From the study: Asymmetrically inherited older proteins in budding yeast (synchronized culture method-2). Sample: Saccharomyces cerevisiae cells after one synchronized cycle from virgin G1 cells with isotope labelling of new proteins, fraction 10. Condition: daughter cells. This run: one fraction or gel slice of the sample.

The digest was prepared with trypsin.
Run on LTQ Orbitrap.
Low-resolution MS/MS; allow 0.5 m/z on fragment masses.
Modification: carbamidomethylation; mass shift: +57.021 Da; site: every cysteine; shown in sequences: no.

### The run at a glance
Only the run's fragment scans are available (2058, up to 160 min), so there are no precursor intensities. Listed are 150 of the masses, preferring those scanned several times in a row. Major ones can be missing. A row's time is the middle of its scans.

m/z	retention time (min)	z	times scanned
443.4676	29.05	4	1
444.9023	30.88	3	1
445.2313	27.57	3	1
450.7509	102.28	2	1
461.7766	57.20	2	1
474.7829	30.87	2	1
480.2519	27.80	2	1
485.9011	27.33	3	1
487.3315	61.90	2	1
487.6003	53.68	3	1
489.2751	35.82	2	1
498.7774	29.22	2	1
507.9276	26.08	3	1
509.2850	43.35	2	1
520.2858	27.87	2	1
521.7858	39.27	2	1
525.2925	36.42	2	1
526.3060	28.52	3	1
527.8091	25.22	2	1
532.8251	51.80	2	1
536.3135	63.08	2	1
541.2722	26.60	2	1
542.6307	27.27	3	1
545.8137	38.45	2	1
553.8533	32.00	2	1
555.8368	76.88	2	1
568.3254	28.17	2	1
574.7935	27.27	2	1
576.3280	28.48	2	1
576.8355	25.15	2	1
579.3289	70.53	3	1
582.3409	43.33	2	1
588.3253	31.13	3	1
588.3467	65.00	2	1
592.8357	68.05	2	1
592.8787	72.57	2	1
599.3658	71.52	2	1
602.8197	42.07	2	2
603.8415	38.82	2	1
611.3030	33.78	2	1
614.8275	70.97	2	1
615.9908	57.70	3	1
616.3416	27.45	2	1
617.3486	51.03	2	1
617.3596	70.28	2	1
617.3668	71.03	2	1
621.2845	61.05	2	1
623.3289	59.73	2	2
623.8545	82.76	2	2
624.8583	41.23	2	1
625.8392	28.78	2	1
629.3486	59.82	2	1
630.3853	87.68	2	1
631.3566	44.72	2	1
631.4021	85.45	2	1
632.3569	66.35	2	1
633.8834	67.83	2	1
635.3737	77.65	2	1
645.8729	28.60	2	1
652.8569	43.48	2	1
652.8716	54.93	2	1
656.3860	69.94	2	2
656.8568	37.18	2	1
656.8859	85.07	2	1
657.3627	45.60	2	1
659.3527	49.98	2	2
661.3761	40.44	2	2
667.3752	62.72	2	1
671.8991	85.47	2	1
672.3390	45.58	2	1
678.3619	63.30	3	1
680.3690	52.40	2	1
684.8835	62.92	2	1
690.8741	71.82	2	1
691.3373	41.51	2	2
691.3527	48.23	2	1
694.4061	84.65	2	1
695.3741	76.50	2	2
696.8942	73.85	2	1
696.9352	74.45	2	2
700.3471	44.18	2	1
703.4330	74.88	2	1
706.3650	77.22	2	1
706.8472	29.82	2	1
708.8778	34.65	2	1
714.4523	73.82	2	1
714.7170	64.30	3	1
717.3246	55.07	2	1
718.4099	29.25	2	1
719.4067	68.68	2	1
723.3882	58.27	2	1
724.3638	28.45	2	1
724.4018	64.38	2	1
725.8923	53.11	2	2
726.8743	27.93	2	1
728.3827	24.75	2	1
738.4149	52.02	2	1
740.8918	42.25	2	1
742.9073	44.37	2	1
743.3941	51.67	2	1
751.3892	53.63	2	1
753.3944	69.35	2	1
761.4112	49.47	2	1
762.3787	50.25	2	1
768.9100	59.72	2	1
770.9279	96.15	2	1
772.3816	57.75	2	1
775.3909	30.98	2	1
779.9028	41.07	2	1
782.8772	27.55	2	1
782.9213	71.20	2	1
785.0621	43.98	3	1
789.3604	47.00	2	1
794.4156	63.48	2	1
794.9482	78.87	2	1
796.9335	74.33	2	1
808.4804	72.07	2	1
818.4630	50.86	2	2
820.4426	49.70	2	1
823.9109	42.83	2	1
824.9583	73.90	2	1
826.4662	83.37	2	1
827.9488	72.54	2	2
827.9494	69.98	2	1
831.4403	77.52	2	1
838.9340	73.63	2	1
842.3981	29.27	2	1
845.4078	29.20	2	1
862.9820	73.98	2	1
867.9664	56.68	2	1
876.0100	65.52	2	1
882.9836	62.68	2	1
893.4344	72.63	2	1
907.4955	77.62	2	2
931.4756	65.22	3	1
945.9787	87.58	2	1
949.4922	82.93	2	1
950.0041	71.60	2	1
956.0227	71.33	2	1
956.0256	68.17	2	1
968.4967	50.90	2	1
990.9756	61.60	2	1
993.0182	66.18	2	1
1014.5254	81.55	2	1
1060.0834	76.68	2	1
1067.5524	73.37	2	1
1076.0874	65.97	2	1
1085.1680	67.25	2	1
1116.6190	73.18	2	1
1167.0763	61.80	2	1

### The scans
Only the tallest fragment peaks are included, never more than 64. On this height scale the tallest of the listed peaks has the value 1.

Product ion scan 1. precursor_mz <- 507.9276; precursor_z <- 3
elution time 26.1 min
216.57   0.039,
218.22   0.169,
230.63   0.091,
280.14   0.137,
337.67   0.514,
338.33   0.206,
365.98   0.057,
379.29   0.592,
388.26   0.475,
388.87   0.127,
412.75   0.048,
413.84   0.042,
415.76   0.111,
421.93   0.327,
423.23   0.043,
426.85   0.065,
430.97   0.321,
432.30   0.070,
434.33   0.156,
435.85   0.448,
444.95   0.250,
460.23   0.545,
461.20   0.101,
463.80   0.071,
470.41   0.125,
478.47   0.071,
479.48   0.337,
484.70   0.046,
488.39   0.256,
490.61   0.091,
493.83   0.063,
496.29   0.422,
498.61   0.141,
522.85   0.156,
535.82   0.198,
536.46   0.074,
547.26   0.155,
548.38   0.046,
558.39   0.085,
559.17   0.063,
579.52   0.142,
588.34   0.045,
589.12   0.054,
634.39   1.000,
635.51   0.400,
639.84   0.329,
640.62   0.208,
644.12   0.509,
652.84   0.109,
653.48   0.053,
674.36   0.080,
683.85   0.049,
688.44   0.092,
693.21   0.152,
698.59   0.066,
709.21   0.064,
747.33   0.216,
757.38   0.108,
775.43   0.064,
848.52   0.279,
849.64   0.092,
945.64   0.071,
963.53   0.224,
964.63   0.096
Annotated peaks: 218.22 is y2 +AK | 434.33 is y4 +SE | 547.26 is y5 +I | 634.39 is y6 +S | 848.52 is y8 +TI | 963.53 is y9 +D | 693.21 is y13(2+) | 460.23 is b4 | 230.63 is b4(2+) | 280.14 is b5(2+) +V | 674.36 is b6 +D | 337.67 is b6(2+) | 775.43 is b7 +T | 388.26 is b7(2+) | 444.95 is b8(2+) +I | 488.39 is b9(2+) +S | 588.34 is b11(2+) +IS | 652.84 is b12(2+) +E | 688.44 is b13(2+) +A | 415.76 is y8-18(2+) | 522.85 is y10-18(2+) | 683.85 is y13-18(2+) | 757.38 is b7-18 | 379.29 is b7-18(2+) | 479.48 is b9-18(2+) | 535.82 is b10-18(2+) | 579.52 is b11-18(2+) | 435.85 is b12(3+) or b8-18(2+) | 461.20 is b4 13C | 548.38 is y5 13C | 635.51 is y6 13C | 849.64 is y8 13C | 964.63 is y9 13C
Best candidate: HNAHVDTISISEAK
Estimated confidence: 0.99
Protein: 60S ribosomal export protein NMD3 (NMD3, P38861)

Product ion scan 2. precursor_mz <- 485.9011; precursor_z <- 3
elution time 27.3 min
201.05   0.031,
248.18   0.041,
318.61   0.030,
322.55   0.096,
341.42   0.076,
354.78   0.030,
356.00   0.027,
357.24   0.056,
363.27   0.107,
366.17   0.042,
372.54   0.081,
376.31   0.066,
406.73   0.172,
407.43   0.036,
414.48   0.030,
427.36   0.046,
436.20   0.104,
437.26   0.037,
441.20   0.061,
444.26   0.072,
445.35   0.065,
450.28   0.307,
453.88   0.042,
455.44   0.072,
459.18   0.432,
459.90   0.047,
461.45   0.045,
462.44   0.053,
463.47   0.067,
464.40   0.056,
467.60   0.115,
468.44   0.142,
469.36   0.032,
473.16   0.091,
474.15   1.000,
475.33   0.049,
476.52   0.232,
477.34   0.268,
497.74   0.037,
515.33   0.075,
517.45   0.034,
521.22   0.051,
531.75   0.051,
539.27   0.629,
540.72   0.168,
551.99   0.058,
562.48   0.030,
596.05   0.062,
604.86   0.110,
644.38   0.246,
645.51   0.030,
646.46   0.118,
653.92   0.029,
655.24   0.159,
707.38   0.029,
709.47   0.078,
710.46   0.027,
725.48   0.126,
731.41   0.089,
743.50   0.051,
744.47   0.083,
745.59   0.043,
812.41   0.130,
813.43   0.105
Annotated peaks: 248.18 is y2 +TK | 376.31 is y3 +Q | 539.27 is y4 +Y | 725.48 is y5 +W | 363.27 is y5(2+) | 812.41 is y6 +S | 406.73 is y6(2+) | 444.26 is b4 | 515.33 is b5 +A | 644.38 is b6 +E | 322.55 is b6(2+) | 731.41 is b7 +S | 459.18 is b8(2+) +W | 540.72 is b9(2+) +Y | 604.86 is b10(2+) +Q | 655.24 is b11(2+) +T | 707.38 is y5-18 | 450.28 is b8-18(2+) | 646.46 is b11-18(2+) | 645.51 is b6 13C
Best candidate: SRAEAESWYQTK
Estimated confidence: 0.99
Protein: Keratin, type II cytoskeletal 6A (KRT6A, P02538, Homo sapiens) (or a close relative), a common contaminant

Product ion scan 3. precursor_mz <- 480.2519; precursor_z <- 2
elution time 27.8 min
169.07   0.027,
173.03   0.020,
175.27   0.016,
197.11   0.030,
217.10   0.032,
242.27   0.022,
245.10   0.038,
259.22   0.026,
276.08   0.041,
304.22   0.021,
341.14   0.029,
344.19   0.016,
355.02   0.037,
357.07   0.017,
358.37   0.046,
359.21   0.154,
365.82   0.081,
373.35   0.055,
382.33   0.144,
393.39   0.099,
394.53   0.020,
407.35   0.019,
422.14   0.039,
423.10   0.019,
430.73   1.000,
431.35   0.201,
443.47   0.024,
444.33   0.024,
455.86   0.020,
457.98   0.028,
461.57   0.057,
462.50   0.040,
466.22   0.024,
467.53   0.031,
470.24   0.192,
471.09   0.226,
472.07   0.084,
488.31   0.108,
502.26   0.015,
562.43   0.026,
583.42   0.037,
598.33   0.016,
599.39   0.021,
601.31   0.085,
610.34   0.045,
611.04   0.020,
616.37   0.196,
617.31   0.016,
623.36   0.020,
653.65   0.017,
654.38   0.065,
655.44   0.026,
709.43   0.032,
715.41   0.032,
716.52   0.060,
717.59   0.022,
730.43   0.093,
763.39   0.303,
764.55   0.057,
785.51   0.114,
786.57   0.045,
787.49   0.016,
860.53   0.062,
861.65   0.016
Annotated peaks: 359.21 is y3 +PSR | 488.31 is y4 +E | 616.37 is y5 +Q | 763.39 is y6 +F | 382.33 is y6(2+) | 860.53 is y7 +P | 430.73 is y7(2+) | 197.11 is b2 +VP | 344.19 is b3 +F | 601.31 is b5 +QE | 785.51 is b7 +PS | 341.14 is y3-18 | 470.24 is y4-18 | 598.33 is y5-18 | 599.39 is y5-17 | 583.42 is b5-18 | 169.07 is a2 | 444.33 is a4 | 471.09 is p-18(2+) | 617.31 is y5 13C | 764.55 is y6 13C | 786.57 is b7 13C | 861.65 is y7 13C
Best candidate: VPFQEPSR
Estimated confidence: 0.99
Protein: Uncharacterized protein YGR130C (YGR130C, P53278)

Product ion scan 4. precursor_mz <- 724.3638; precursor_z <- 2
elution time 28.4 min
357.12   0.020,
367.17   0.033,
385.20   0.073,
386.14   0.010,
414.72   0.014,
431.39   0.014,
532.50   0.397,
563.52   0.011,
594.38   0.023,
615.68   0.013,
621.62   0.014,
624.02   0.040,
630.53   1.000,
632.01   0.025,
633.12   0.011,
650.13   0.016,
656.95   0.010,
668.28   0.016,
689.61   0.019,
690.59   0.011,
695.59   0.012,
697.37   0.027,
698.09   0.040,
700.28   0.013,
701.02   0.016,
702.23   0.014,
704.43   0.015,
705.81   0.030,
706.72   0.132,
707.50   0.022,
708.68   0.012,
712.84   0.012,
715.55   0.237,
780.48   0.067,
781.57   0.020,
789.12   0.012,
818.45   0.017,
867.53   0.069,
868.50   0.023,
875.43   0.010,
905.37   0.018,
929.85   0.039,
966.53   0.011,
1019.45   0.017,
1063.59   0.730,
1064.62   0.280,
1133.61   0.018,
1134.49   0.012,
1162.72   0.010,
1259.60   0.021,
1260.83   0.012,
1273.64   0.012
Annotated peaks: 594.38 is y4 | 780.48 is y6 +GE | 867.53 is y7 +S | 1063.59 is y9 +PV | 532.50 is y9(2+) | 1259.60 is y11 +PV | 630.53 is y11(2+) | 385.20 is b4 | 367.17 is b4-18 | 697.37 is a8 | 715.55 is p-18(2+) | 386.14 is b4 13C | 781.57 is y6 13C | 868.50 is y7 13C | 1064.62 is y9 13C
Best candidate: STPVPVSGEYQQR
Estimated confidence: 0.99
Protein: Serine/threonine-protein kinase KIN2 (KIN2, P13186)

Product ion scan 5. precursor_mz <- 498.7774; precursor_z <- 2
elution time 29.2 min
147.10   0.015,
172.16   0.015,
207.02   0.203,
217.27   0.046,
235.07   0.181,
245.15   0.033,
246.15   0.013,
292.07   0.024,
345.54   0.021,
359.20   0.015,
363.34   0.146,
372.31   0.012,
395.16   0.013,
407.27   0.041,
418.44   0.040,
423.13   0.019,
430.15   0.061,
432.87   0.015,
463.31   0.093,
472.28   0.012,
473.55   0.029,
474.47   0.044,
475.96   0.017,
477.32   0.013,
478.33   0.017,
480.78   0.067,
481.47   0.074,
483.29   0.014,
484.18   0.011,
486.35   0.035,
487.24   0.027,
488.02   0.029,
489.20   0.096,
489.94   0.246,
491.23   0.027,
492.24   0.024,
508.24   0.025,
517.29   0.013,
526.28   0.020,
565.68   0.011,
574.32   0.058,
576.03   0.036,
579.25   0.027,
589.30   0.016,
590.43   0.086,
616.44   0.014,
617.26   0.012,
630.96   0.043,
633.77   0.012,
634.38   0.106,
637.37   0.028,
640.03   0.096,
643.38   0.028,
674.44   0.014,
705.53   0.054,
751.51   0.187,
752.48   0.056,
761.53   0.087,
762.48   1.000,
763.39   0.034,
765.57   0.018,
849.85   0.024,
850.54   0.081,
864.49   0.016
Annotated peaks: 363.34 is y3 +PLK(+6) | 590.43 is y5 +VQ | 705.53 is y6 +D | 762.48 is y7 +G | 463.31 is y8(2+) +Y | 235.07 is b2 +AY | 292.07 is b3 +G | 407.27 is b4 +D | 634.38 is b6 +VQ | 217.27 is b2-18 | 207.02 is a2 | 489.94 is p-18(2+) | 763.39 is y7 13C
Best candidate: AYGDVQPLK(+6)
Estimated confidence: 0.99
Protein: Adenosylhomocysteinase (SAH1, P39954)

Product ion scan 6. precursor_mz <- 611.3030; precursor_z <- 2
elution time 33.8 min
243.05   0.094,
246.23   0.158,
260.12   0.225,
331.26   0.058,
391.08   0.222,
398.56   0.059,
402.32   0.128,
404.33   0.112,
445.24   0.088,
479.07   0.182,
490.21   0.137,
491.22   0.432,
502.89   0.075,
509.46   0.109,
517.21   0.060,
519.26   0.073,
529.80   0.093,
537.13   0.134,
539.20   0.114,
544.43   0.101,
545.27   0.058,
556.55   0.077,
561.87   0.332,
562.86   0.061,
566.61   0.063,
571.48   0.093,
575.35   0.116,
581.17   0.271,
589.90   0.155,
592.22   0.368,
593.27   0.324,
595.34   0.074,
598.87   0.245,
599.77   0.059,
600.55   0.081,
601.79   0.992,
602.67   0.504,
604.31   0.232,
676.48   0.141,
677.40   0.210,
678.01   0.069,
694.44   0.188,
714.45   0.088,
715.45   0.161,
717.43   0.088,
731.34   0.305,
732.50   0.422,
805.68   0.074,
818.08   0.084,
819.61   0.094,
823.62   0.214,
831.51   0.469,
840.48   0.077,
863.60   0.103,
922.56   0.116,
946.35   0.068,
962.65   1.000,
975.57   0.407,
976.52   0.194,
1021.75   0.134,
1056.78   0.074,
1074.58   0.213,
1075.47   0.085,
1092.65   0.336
Annotated peaks: 404.33 is y3 +QEK | 491.22 is y4 +S | 604.31 is y5 +I | 732.50 is y6 +Q | 831.51 is y7 +V | 962.65 is y8 +M | 561.87 is y9(2+) +C | 260.12 is b2 +VC | 391.08 is b3 +M | 490.21 is b4 +V | 731.34 is b6 +QI | 946.35 is b8 +SQ
Best candidate: VCMVQISQEK
Estimated confidence: 0.99
Protein: Phosphoribosylformylglycinamidine synthase (ADE6, P38972)

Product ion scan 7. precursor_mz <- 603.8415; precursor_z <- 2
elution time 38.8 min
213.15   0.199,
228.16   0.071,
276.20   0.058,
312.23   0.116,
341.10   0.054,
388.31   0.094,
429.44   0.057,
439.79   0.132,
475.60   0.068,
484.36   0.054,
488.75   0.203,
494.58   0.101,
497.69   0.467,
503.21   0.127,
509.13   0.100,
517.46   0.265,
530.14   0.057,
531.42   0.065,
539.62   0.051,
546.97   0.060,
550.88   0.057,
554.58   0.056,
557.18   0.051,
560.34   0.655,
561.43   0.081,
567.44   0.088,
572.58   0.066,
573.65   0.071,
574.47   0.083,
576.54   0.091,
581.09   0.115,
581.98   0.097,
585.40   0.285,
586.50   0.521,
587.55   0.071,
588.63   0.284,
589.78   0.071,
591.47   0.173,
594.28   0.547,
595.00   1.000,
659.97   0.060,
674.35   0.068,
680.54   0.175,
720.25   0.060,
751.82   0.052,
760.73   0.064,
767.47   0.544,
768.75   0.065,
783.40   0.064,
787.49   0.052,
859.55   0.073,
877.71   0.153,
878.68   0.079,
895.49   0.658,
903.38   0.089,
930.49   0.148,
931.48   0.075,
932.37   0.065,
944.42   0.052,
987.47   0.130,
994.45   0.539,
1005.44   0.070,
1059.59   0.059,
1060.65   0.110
Annotated peaks: 388.31 is y3 +IQK | 517.46 is y4 +E | 680.54 is y5 +Y | 767.47 is y6 +S | 895.49 is y7 +Q | 994.45 is y8 +V | 497.69 is y8(2+) | 213.15 is b2 +VL | 312.23 is b3 +V | 1060.65 is b9 | 488.75 is y8-18(2+) | 595.00 is p-18(2+)
Best candidate: VLVQSYEIQK
Estimated confidence: 0.99
Protein: Uncharacterized protein YGL082W (YGL082W, P53155)

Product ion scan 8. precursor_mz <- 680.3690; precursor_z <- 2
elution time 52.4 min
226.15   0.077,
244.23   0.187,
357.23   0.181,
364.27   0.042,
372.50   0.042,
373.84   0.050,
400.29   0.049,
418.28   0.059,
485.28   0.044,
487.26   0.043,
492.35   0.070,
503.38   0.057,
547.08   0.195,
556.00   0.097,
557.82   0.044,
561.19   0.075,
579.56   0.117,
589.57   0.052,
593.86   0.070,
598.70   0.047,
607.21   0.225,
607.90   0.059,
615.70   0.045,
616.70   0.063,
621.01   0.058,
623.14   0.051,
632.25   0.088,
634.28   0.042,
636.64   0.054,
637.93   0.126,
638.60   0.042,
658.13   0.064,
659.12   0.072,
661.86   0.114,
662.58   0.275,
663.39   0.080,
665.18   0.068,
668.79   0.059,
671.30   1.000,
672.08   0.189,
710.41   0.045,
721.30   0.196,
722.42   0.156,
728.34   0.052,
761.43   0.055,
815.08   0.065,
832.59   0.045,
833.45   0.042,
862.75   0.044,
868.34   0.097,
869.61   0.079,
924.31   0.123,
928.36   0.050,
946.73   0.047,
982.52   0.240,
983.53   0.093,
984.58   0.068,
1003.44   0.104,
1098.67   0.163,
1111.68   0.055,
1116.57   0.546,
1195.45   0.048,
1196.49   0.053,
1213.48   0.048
Annotated peaks: 244.23 is y2 +PK | 357.23 is y3 +I | 561.19 is y5 +FG | 632.25 is y6 +A | 761.43 is y7 +E | 832.59 is y8 +A | 400.29 is b5 | 728.34 is b8 +QAE | 1003.44 is b11 +AFG | 1116.57 is b12 +I | 226.15 is y2-18 | 710.41 is b8-18 | 928.36 is b10-18 | 1098.67 is b12-18 | 1195.45 is b13-18 | 1196.49 is b13-17 | 671.30 is p-18(2+)
Best candidate: GATVAQAEAFGIPK
Estimated confidence: 0.99
Protein: DNA-directed RNA polymerase I subunit RPA49 (RPA49, Q01080)

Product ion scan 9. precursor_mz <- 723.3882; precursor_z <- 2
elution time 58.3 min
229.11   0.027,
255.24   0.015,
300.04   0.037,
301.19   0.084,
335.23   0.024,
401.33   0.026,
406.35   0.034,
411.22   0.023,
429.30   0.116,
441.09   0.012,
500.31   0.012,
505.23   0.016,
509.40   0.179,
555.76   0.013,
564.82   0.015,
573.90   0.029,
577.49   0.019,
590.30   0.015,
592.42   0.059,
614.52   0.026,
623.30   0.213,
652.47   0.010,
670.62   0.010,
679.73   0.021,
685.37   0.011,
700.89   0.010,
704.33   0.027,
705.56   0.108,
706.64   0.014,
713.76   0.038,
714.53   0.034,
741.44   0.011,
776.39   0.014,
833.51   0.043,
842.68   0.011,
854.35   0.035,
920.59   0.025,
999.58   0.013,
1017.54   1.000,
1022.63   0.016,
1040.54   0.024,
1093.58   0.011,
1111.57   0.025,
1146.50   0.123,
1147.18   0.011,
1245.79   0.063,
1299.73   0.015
Annotated peaks: 335.23 is y3 +GMK | 406.35 is y4 +A | 592.42 is y6 +SV | 705.56 is y7 +L | 833.51 is y9 +GA | 920.59 is y10 +S | 1017.54 is y11 +P | 509.40 is y11(2+) | 1146.50 is y12 +E | 573.90 is y12(2+) | 1245.79 is y13 +V | 623.30 is y13(2+) | 300.04 is b3 +SIV | 429.30 is b4 +E | 741.44 is b8 | 854.35 is b9 +L | 1040.54 is b11 +SV | 1111.57 is b12 +A | 1299.73 is b14 +GM | 614.52 is y13-18(2+) | 411.22 is b4-18 | 401.33 is a4 | 706.64 is y7 13C
Best candidate: SIVEPSGALSVAGMK
Estimated confidence: 0.99
Protein: Threonine dehydratase, mitochondrial (ILV1, P00927)

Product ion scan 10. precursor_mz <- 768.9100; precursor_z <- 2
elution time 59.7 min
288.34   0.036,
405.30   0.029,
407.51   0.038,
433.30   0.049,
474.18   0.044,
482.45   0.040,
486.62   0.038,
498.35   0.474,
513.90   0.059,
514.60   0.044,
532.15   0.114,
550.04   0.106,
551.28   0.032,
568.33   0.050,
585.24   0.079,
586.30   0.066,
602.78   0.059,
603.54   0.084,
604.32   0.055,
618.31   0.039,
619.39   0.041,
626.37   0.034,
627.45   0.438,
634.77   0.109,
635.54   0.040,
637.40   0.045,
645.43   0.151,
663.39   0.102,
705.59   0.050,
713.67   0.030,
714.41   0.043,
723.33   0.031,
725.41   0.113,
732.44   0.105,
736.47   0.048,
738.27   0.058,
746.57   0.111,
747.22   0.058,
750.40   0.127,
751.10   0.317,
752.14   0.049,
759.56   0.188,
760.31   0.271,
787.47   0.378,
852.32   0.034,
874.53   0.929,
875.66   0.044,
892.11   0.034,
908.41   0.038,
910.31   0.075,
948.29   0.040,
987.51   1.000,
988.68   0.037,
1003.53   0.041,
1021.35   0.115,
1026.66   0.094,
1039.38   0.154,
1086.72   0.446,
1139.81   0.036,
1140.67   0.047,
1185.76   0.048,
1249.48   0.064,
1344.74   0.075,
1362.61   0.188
Annotated peaks: 288.34 is y2 +IR | 498.35 is y4 +PI | 627.45 is y5 +E | 787.47 is y6 +C | 874.53 is y7 +S | 987.51 is y8 +I | 1086.72 is y9 +V | 1185.76 is y10 +V | 550.04 is b5 | 663.39 is b6 +I | 750.40 is b7 +S | 910.31 is b8 +C | 1039.38 is b9 +E | 1249.48 is b11 +PI | 1362.61 is b12 +I | 634.77 is y11-18(2+) | 433.30 is b4-18 | 532.15 is b5-18 | 645.43 is b6-18 | 732.44 is b7-18 | 1021.35 is b9-18 | 1344.74 is b12-18 | 875.66 is y7 13C | 988.68 is y8 13C
Best candidate: YSTVVISCEPIIR
Estimated confidence: 0.99
Protein: Bax inhibitor 1 (BXI1, P48558)

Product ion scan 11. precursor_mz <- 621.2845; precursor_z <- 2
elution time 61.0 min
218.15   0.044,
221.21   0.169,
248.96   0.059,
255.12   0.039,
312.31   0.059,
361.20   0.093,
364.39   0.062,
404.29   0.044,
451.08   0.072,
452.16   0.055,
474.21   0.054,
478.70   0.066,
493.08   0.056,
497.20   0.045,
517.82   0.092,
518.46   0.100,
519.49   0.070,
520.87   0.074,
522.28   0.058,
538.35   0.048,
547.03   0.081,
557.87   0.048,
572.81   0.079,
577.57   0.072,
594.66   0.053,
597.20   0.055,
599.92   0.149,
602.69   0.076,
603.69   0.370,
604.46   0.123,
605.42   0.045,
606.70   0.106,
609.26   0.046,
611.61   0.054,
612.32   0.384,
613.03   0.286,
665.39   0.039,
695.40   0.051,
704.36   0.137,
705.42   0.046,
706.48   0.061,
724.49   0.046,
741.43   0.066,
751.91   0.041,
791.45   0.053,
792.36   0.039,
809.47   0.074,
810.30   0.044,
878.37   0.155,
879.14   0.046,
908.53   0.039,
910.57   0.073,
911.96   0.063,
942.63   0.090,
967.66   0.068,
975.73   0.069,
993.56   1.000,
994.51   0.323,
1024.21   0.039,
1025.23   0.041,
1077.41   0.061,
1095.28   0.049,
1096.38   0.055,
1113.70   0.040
Annotated peaks: 218.15 is y2 +AK | 404.29 is y3 +W | 518.46 is y4 +N | 704.36 is y5 +W | 791.45 is y6 +S | 878.37 is y7 +S | 993.56 is y8 +D | 248.96 is b2 +TF | 451.08 is b4 +DS | 538.35 is b5 +S | 1077.41 is b9-18 | 221.21 is a2 | 612.32 is p-18(2+) | 705.42 is y5 13C | 994.51 is y8 13C
Best candidate: TFDSSWNWAK
Estimated confidence: 0.99
Protein: Fatty acid synthase subunit alpha (FAS2, P19097)

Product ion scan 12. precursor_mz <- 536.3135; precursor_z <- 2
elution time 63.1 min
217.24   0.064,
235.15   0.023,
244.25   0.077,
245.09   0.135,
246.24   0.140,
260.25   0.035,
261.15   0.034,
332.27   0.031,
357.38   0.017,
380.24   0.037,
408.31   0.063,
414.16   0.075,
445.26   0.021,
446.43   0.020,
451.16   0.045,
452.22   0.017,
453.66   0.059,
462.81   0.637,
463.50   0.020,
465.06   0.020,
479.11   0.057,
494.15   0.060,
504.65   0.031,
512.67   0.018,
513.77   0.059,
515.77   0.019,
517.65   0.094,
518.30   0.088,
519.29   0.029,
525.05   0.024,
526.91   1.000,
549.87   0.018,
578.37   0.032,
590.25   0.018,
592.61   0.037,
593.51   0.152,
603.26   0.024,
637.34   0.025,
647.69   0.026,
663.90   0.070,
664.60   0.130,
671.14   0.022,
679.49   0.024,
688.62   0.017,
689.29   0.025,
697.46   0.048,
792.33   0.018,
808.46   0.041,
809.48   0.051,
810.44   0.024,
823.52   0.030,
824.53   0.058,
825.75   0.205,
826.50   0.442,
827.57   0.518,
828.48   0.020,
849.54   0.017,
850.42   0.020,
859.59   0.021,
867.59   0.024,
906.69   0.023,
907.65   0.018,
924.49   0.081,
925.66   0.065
Annotated peaks: 593.51 is y5 | 664.60 is y6 +A | 827.57 is y7 +Y | 924.49 is y8 +P | 462.81 is y8(2+) | 245.09 is b2 +FP | 408.31 is b3 +Y | 479.11 is b4 +A | 578.37 is b5 +V | 235.15 is y2-17 | 809.48 is y7-18 | 906.69 is y8-18 | 217.24 is a2 | 380.24 is a3 | 526.91 is p-18(2+) | 828.48 is y7 13C
Best candidate: FPYAVLEVK(+6)
Estimated confidence: 0.99
Protein: Vacuolar transporter chaperone complex subunit 4 (VTC4, P47075)

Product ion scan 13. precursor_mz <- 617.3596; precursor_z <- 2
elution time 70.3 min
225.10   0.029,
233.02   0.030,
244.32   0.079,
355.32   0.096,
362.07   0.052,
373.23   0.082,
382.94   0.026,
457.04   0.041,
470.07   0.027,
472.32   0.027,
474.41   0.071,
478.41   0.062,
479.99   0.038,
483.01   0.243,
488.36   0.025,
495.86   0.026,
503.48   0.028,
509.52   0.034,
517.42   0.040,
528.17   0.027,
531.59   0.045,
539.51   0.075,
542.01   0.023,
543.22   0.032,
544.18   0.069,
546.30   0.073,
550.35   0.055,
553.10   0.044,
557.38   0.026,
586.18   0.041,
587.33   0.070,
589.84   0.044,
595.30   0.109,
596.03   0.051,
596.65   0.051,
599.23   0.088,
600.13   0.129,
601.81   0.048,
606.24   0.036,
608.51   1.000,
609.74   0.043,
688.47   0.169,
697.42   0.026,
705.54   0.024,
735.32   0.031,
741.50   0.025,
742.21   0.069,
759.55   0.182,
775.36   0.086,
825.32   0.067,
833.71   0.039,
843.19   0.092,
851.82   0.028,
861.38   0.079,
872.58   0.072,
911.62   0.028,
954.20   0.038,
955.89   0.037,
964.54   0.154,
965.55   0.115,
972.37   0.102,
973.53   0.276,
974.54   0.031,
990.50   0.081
Annotated peaks: 244.32 is y2 +PK | 373.23 is y3 +E | 474.41 is y4 +T | 587.33 is y5 +L | 688.47 is y6 +T | 759.55 is y7 +A | 872.58 is y8 +L | 973.53 is y9 +T | 546.30 is b5 | 861.38 is b8 +TLT | 990.50 is b9 +E | 355.32 is y3-18 | 741.50 is y7-18 | 972.37 is b9-18 | 608.51 is p-18(2+) | 974.54 is y9 13C
Best candidate: FLTLATLTEPK
Estimated confidence: 0.99
Protein: Ubiquitin-like protein MDY2 (MDY2, Q12285)

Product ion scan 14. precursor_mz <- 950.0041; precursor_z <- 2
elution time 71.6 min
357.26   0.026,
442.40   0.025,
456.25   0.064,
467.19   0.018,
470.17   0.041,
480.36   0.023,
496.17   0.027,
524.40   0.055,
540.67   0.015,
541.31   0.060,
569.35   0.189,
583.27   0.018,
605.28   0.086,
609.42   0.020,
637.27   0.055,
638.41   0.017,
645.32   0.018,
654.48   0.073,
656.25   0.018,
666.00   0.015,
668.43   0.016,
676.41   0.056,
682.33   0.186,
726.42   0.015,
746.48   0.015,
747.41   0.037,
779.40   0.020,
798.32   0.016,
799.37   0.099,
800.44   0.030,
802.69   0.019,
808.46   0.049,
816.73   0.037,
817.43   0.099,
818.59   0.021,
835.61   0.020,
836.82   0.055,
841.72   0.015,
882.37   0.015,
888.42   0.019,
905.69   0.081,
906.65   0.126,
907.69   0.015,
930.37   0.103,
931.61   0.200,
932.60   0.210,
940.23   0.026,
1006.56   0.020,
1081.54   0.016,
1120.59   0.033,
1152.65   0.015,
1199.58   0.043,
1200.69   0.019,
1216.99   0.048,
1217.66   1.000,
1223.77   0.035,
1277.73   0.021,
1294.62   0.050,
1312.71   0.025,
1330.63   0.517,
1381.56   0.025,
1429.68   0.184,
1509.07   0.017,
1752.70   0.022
Annotated peaks: 605.28 is y5 | 676.41 is y6 +A | 747.41 is y7 +A | 905.69 is y9 +SA | 1120.59 is y11 +NT | 1217.66 is y12 +P | 609.42 is y12(2+) | 1330.63 is y13 +L | 1429.68 is y14 +V | 808.46 is y15(2+) +W | 836.82 is y16(2+) +G | 470.17 is b4 | 569.35 is b5 +V | 682.33 is b6 +L | 1081.54 is b10 | 1152.65 is b11 +A | 1223.77 is b12 +A | 1294.62 is b13 +A | 1381.56 is b14 +S | 1752.70 is b17 +QQD | 1199.58 is y12-18 | 1312.71 is y13-18 | 799.37 is y15-18(2+) | 1277.73 is b13-17 | 442.40 is a4 | 541.31 is a5 | 654.48 is a6 | 1200.69 is y12-18 13C
Best candidate: ILGWVLPNTSAAASQQDK
Estimated confidence: 0.99
Protein: Nuclear GTP-binding protein NUG1 (NUG1, P40010)

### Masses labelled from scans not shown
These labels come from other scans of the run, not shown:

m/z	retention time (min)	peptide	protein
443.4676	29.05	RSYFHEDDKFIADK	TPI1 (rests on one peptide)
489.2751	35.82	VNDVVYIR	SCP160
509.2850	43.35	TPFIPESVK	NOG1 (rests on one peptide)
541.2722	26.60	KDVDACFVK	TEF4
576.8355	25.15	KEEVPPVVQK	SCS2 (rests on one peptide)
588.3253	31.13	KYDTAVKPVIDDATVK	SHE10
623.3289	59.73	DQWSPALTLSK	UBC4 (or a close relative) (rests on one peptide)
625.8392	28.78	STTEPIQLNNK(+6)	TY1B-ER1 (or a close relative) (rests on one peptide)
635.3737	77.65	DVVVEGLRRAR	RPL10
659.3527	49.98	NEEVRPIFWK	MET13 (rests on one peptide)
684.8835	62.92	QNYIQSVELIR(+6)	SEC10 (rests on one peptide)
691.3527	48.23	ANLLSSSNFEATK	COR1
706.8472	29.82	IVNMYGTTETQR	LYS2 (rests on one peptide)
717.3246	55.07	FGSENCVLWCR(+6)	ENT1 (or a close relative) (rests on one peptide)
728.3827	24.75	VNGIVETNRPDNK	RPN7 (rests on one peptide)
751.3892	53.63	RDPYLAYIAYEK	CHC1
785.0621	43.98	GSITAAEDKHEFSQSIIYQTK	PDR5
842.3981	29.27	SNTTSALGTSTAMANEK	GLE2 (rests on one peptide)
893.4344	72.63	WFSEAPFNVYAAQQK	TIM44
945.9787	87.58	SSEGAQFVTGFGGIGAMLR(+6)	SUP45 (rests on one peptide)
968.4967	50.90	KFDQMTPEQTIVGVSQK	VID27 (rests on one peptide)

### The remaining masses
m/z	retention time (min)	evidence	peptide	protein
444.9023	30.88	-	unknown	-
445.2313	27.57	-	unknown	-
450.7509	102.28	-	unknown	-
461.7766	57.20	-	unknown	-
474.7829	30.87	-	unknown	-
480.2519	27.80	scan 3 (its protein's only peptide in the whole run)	VPFQEPSR	YGR130C (rests on one peptide)
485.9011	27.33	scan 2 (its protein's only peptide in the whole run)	SRAEAESWYQTK	KRT6A of Homo sapiens (or a close relative), a contaminant (rests on one peptide)
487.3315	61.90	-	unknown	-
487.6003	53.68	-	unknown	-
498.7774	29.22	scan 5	AYGDVQPLK(+6)	SAH1
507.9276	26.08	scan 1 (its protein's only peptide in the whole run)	HNAHVDTISISEAK	NMD3 (rests on one peptide)
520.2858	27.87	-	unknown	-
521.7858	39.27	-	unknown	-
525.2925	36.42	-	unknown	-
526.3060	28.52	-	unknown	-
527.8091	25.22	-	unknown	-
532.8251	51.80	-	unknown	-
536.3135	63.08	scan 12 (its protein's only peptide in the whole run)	FPYAVLEVK(+6)	VTC4 (rests on one peptide)
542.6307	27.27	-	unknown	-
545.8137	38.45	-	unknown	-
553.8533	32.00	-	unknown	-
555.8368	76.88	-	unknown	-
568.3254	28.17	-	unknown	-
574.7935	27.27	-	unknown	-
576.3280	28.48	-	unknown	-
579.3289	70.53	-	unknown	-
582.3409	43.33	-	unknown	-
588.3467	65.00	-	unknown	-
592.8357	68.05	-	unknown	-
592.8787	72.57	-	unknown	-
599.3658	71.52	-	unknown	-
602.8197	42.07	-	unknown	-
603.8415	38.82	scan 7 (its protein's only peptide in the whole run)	VLVQSYEIQK	YGL082W (rests on one peptide)
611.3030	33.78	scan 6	VCMVQISQEK	ADE6
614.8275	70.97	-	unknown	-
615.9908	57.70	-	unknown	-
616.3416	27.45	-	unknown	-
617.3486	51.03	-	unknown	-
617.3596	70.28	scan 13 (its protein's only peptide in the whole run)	FLTLATLTEPK	MDY2 (rests on one peptide)
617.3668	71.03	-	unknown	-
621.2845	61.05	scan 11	TFDSSWNWAK	FAS2
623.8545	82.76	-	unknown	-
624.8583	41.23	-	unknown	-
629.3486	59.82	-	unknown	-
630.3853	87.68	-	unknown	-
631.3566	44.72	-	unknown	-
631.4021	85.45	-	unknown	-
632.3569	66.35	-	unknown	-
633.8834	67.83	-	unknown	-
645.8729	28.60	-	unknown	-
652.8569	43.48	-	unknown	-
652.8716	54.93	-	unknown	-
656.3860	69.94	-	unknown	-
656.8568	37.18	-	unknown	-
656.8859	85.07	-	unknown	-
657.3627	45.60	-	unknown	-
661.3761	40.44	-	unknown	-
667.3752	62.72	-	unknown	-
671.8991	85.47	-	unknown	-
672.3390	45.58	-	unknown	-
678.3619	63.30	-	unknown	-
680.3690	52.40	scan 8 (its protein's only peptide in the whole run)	GATVAQAEAFGIPK	RPA49 (rests on one peptide)
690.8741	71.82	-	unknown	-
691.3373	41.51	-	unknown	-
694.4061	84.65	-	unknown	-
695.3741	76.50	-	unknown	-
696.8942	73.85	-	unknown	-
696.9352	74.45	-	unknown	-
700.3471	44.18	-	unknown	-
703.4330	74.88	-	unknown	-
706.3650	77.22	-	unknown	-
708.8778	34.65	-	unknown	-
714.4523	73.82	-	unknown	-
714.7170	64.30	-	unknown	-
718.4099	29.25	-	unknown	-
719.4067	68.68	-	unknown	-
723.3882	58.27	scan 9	SIVEPSGALSVAGMK	ILV1
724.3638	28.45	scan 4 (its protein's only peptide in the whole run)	STPVPVSGEYQQR	KIN2 (rests on one peptide)
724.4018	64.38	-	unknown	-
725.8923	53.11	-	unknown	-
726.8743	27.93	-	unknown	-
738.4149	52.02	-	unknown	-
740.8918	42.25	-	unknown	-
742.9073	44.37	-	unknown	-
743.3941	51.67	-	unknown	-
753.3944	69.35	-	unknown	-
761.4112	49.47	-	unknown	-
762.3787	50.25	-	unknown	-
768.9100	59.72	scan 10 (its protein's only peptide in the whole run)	YSTVVISCEPIIR	BXI1 (rests on one peptide)
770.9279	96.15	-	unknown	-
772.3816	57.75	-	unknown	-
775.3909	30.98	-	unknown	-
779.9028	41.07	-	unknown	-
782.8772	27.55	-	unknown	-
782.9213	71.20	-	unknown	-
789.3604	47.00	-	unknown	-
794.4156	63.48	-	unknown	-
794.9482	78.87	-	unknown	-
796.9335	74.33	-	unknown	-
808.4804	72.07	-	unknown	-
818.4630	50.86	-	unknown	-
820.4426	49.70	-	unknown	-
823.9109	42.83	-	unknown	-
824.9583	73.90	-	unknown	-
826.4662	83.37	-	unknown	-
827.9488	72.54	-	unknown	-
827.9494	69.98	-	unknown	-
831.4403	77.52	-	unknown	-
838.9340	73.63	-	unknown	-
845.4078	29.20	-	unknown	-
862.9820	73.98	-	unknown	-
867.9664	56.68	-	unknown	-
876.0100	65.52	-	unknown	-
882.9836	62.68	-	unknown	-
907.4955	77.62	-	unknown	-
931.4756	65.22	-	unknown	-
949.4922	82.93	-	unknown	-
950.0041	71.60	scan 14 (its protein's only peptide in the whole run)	ILGWVLPNTSAAASQQDK	NUG1 (rests on one peptide)
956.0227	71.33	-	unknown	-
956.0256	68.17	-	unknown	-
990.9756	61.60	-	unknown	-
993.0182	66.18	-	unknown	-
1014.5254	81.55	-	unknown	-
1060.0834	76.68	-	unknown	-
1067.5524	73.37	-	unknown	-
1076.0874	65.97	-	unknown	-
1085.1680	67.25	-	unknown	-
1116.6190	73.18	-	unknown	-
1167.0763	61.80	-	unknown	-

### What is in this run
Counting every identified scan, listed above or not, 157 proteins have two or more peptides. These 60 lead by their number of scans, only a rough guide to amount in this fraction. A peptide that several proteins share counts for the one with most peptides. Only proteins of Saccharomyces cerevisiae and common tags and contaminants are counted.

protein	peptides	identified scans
Enolase 2 (ENO2, P00925) (or a close relative)	2	30
Phosphoglycerate kinase (PGK1, P00560)	3	21
Keratin, type II cytoskeletal 1 (KRT1, P04264, Homo sapiens), a common contaminant	6	15
Ribosome-associated molecular chaperone SSB2 (SSB2, P40150)	6	14
Large ribosomal subunit protein uL29A (RPL35A, P0CX84)	3	12
Pyruvate kinase 1 (CDC19, P00549)	5	11
Elongation factor 3A (YEF3, P16521)	3	10
ATP synthase subunit beta, mitochondrial (ATP2, P00830)	8	9
Heat shock protein SSA1 (SSA1, P10591)	6	8
Acetyl-CoA carboxylase (ACC1, Q00955)	7	7
Elongation factor 2 (EFT1, P32324)	6	7
Fatty acid synthase subunit alpha (FAS2, P19097)	5	7
Fructose-bisphosphate aldolase (FBA1, P14540)	5	7
Elongation factor 1-alpha (TEF1, P02994)	4	7
ATP-dependent molecular chaperone HSC82 (HSC82, P15108) (or a close relative)	4	7
Cystathionine beta-synthase (CYS4, P32582)	6	6
3-isopropylmalate dehydratase (LEU1, P07264)	5	6
Heat shock protein 104 (HSP104, P31539)	5	6
Adenosylhomocysteinase (SAH1, P39954)	5	6
Large ribosomal subunit protein uL14A (RPL23A, P0CX41)	2	6
Pyruvate decarboxylase isozyme 1 (PDC1, P06169)	2	6
Lysine--tRNA ligase, cytoplasmic (KRS1, P15180)	5	5
ATP-dependent 6-phosphofructokinase subunit alpha (PFK1, P16861)	5	5
C-1-tetrahydrofolate synthase, cytoplasmic (ADE3, P07245)	5	5
Multifunctional protein URA2 (URA2, P07259)	5	5
Fatty acid synthase subunit beta (FAS1, P07149)	5	5
Protein SCP160 (SCP160, P06105)	5	5
Leucine--tRNA ligase, cytoplasmic (CDC60, P26637)	4	5
Magnesium-activated aldehyde dehydrogenase, cytosolic (ALD6, P54115)	4	5
Peroxiredoxin AHP1 (AHP1, P38013)	3	5
Glucose-6-phosphate isomerase (PGI1, P12709)	3	5
Importin subunit beta-4 (KAP123, P40069)	4	4
Vacuolar protein sorting-associated protein 1 (VPS1, P21576)	4	4
Ketol-acid reductoisomerase, mitochondrial (ILV5, P06168)	4	4
Import motor subunit, mitochondrial (SSC1, P0CS90)	4	4
Threonine--tRNA ligase, cytoplasmic (THS1, P04801)	3	4
Heat shock protein homolog SSE1 (SSE1, P32589)	3	4
Suppressor protein STM1 (STM1, P39015)	2	4
DNA-directed RNA polymerase I subunit RPA190 (RPA190, P10964)	3	3
Phosphatidylinositol-3-phosphatase SAC1 (SAC1, P32368)	3	3
Midasin (MDN1, Q12019)	3	3
Small ribosomal subunit protein uS3 (RPS3, P05750)	3	3
ATP-dependent RNA helicase SUB2 (SUB2, Q07478)	3	3
Trehalose-phosphatase (TPS2, P31688)	3	3
Uncharacterized protein YNL134C (YNL134C, P53912)	3	3
Asparagine synthetase [glutamine-hydrolyzing] 1 (ASN1, P49089)	3	3
ATP-dependent 6-phosphofructokinase subunit beta (PFK2, P16862)	3	3
Coatomer subunit beta' (SEC27, P41811)	3	3
ATP-dependent RNA helicase eIF4A (TIF1, P10081)	3	3
Clathrin heavy chain (CHC1, P22137)	3	3
Pleiotropic ABC efflux transporter of multiple drugs (PDR5, P33302)	3	3
Large ribosomal subunit protein eL20A (RPL20A, P0CX23)	3	3
Non-selective voltage-gated ion channel 1 (POR1, P04840)	3	3
Protein GVP36 (GVP36, P40531)	3	3
Hexokinase-2 (HXK2, P04807)	3	3
Transketolase 1 (TKL1, P23254)	3	3
Dihydroxy-acid dehydratase, mitochondrial (ILV3, P39522)	3	3
5-methyltetrahydropteroyltriglutamate--homocysteine methyltransferase (MET6, P05694)	3	3
Threonine dehydratase, mitochondrial (ILV1, P00927)	3	3
Trehalose synthase complex regulatory subunit TPS3 (TPS3, P38426)	3	3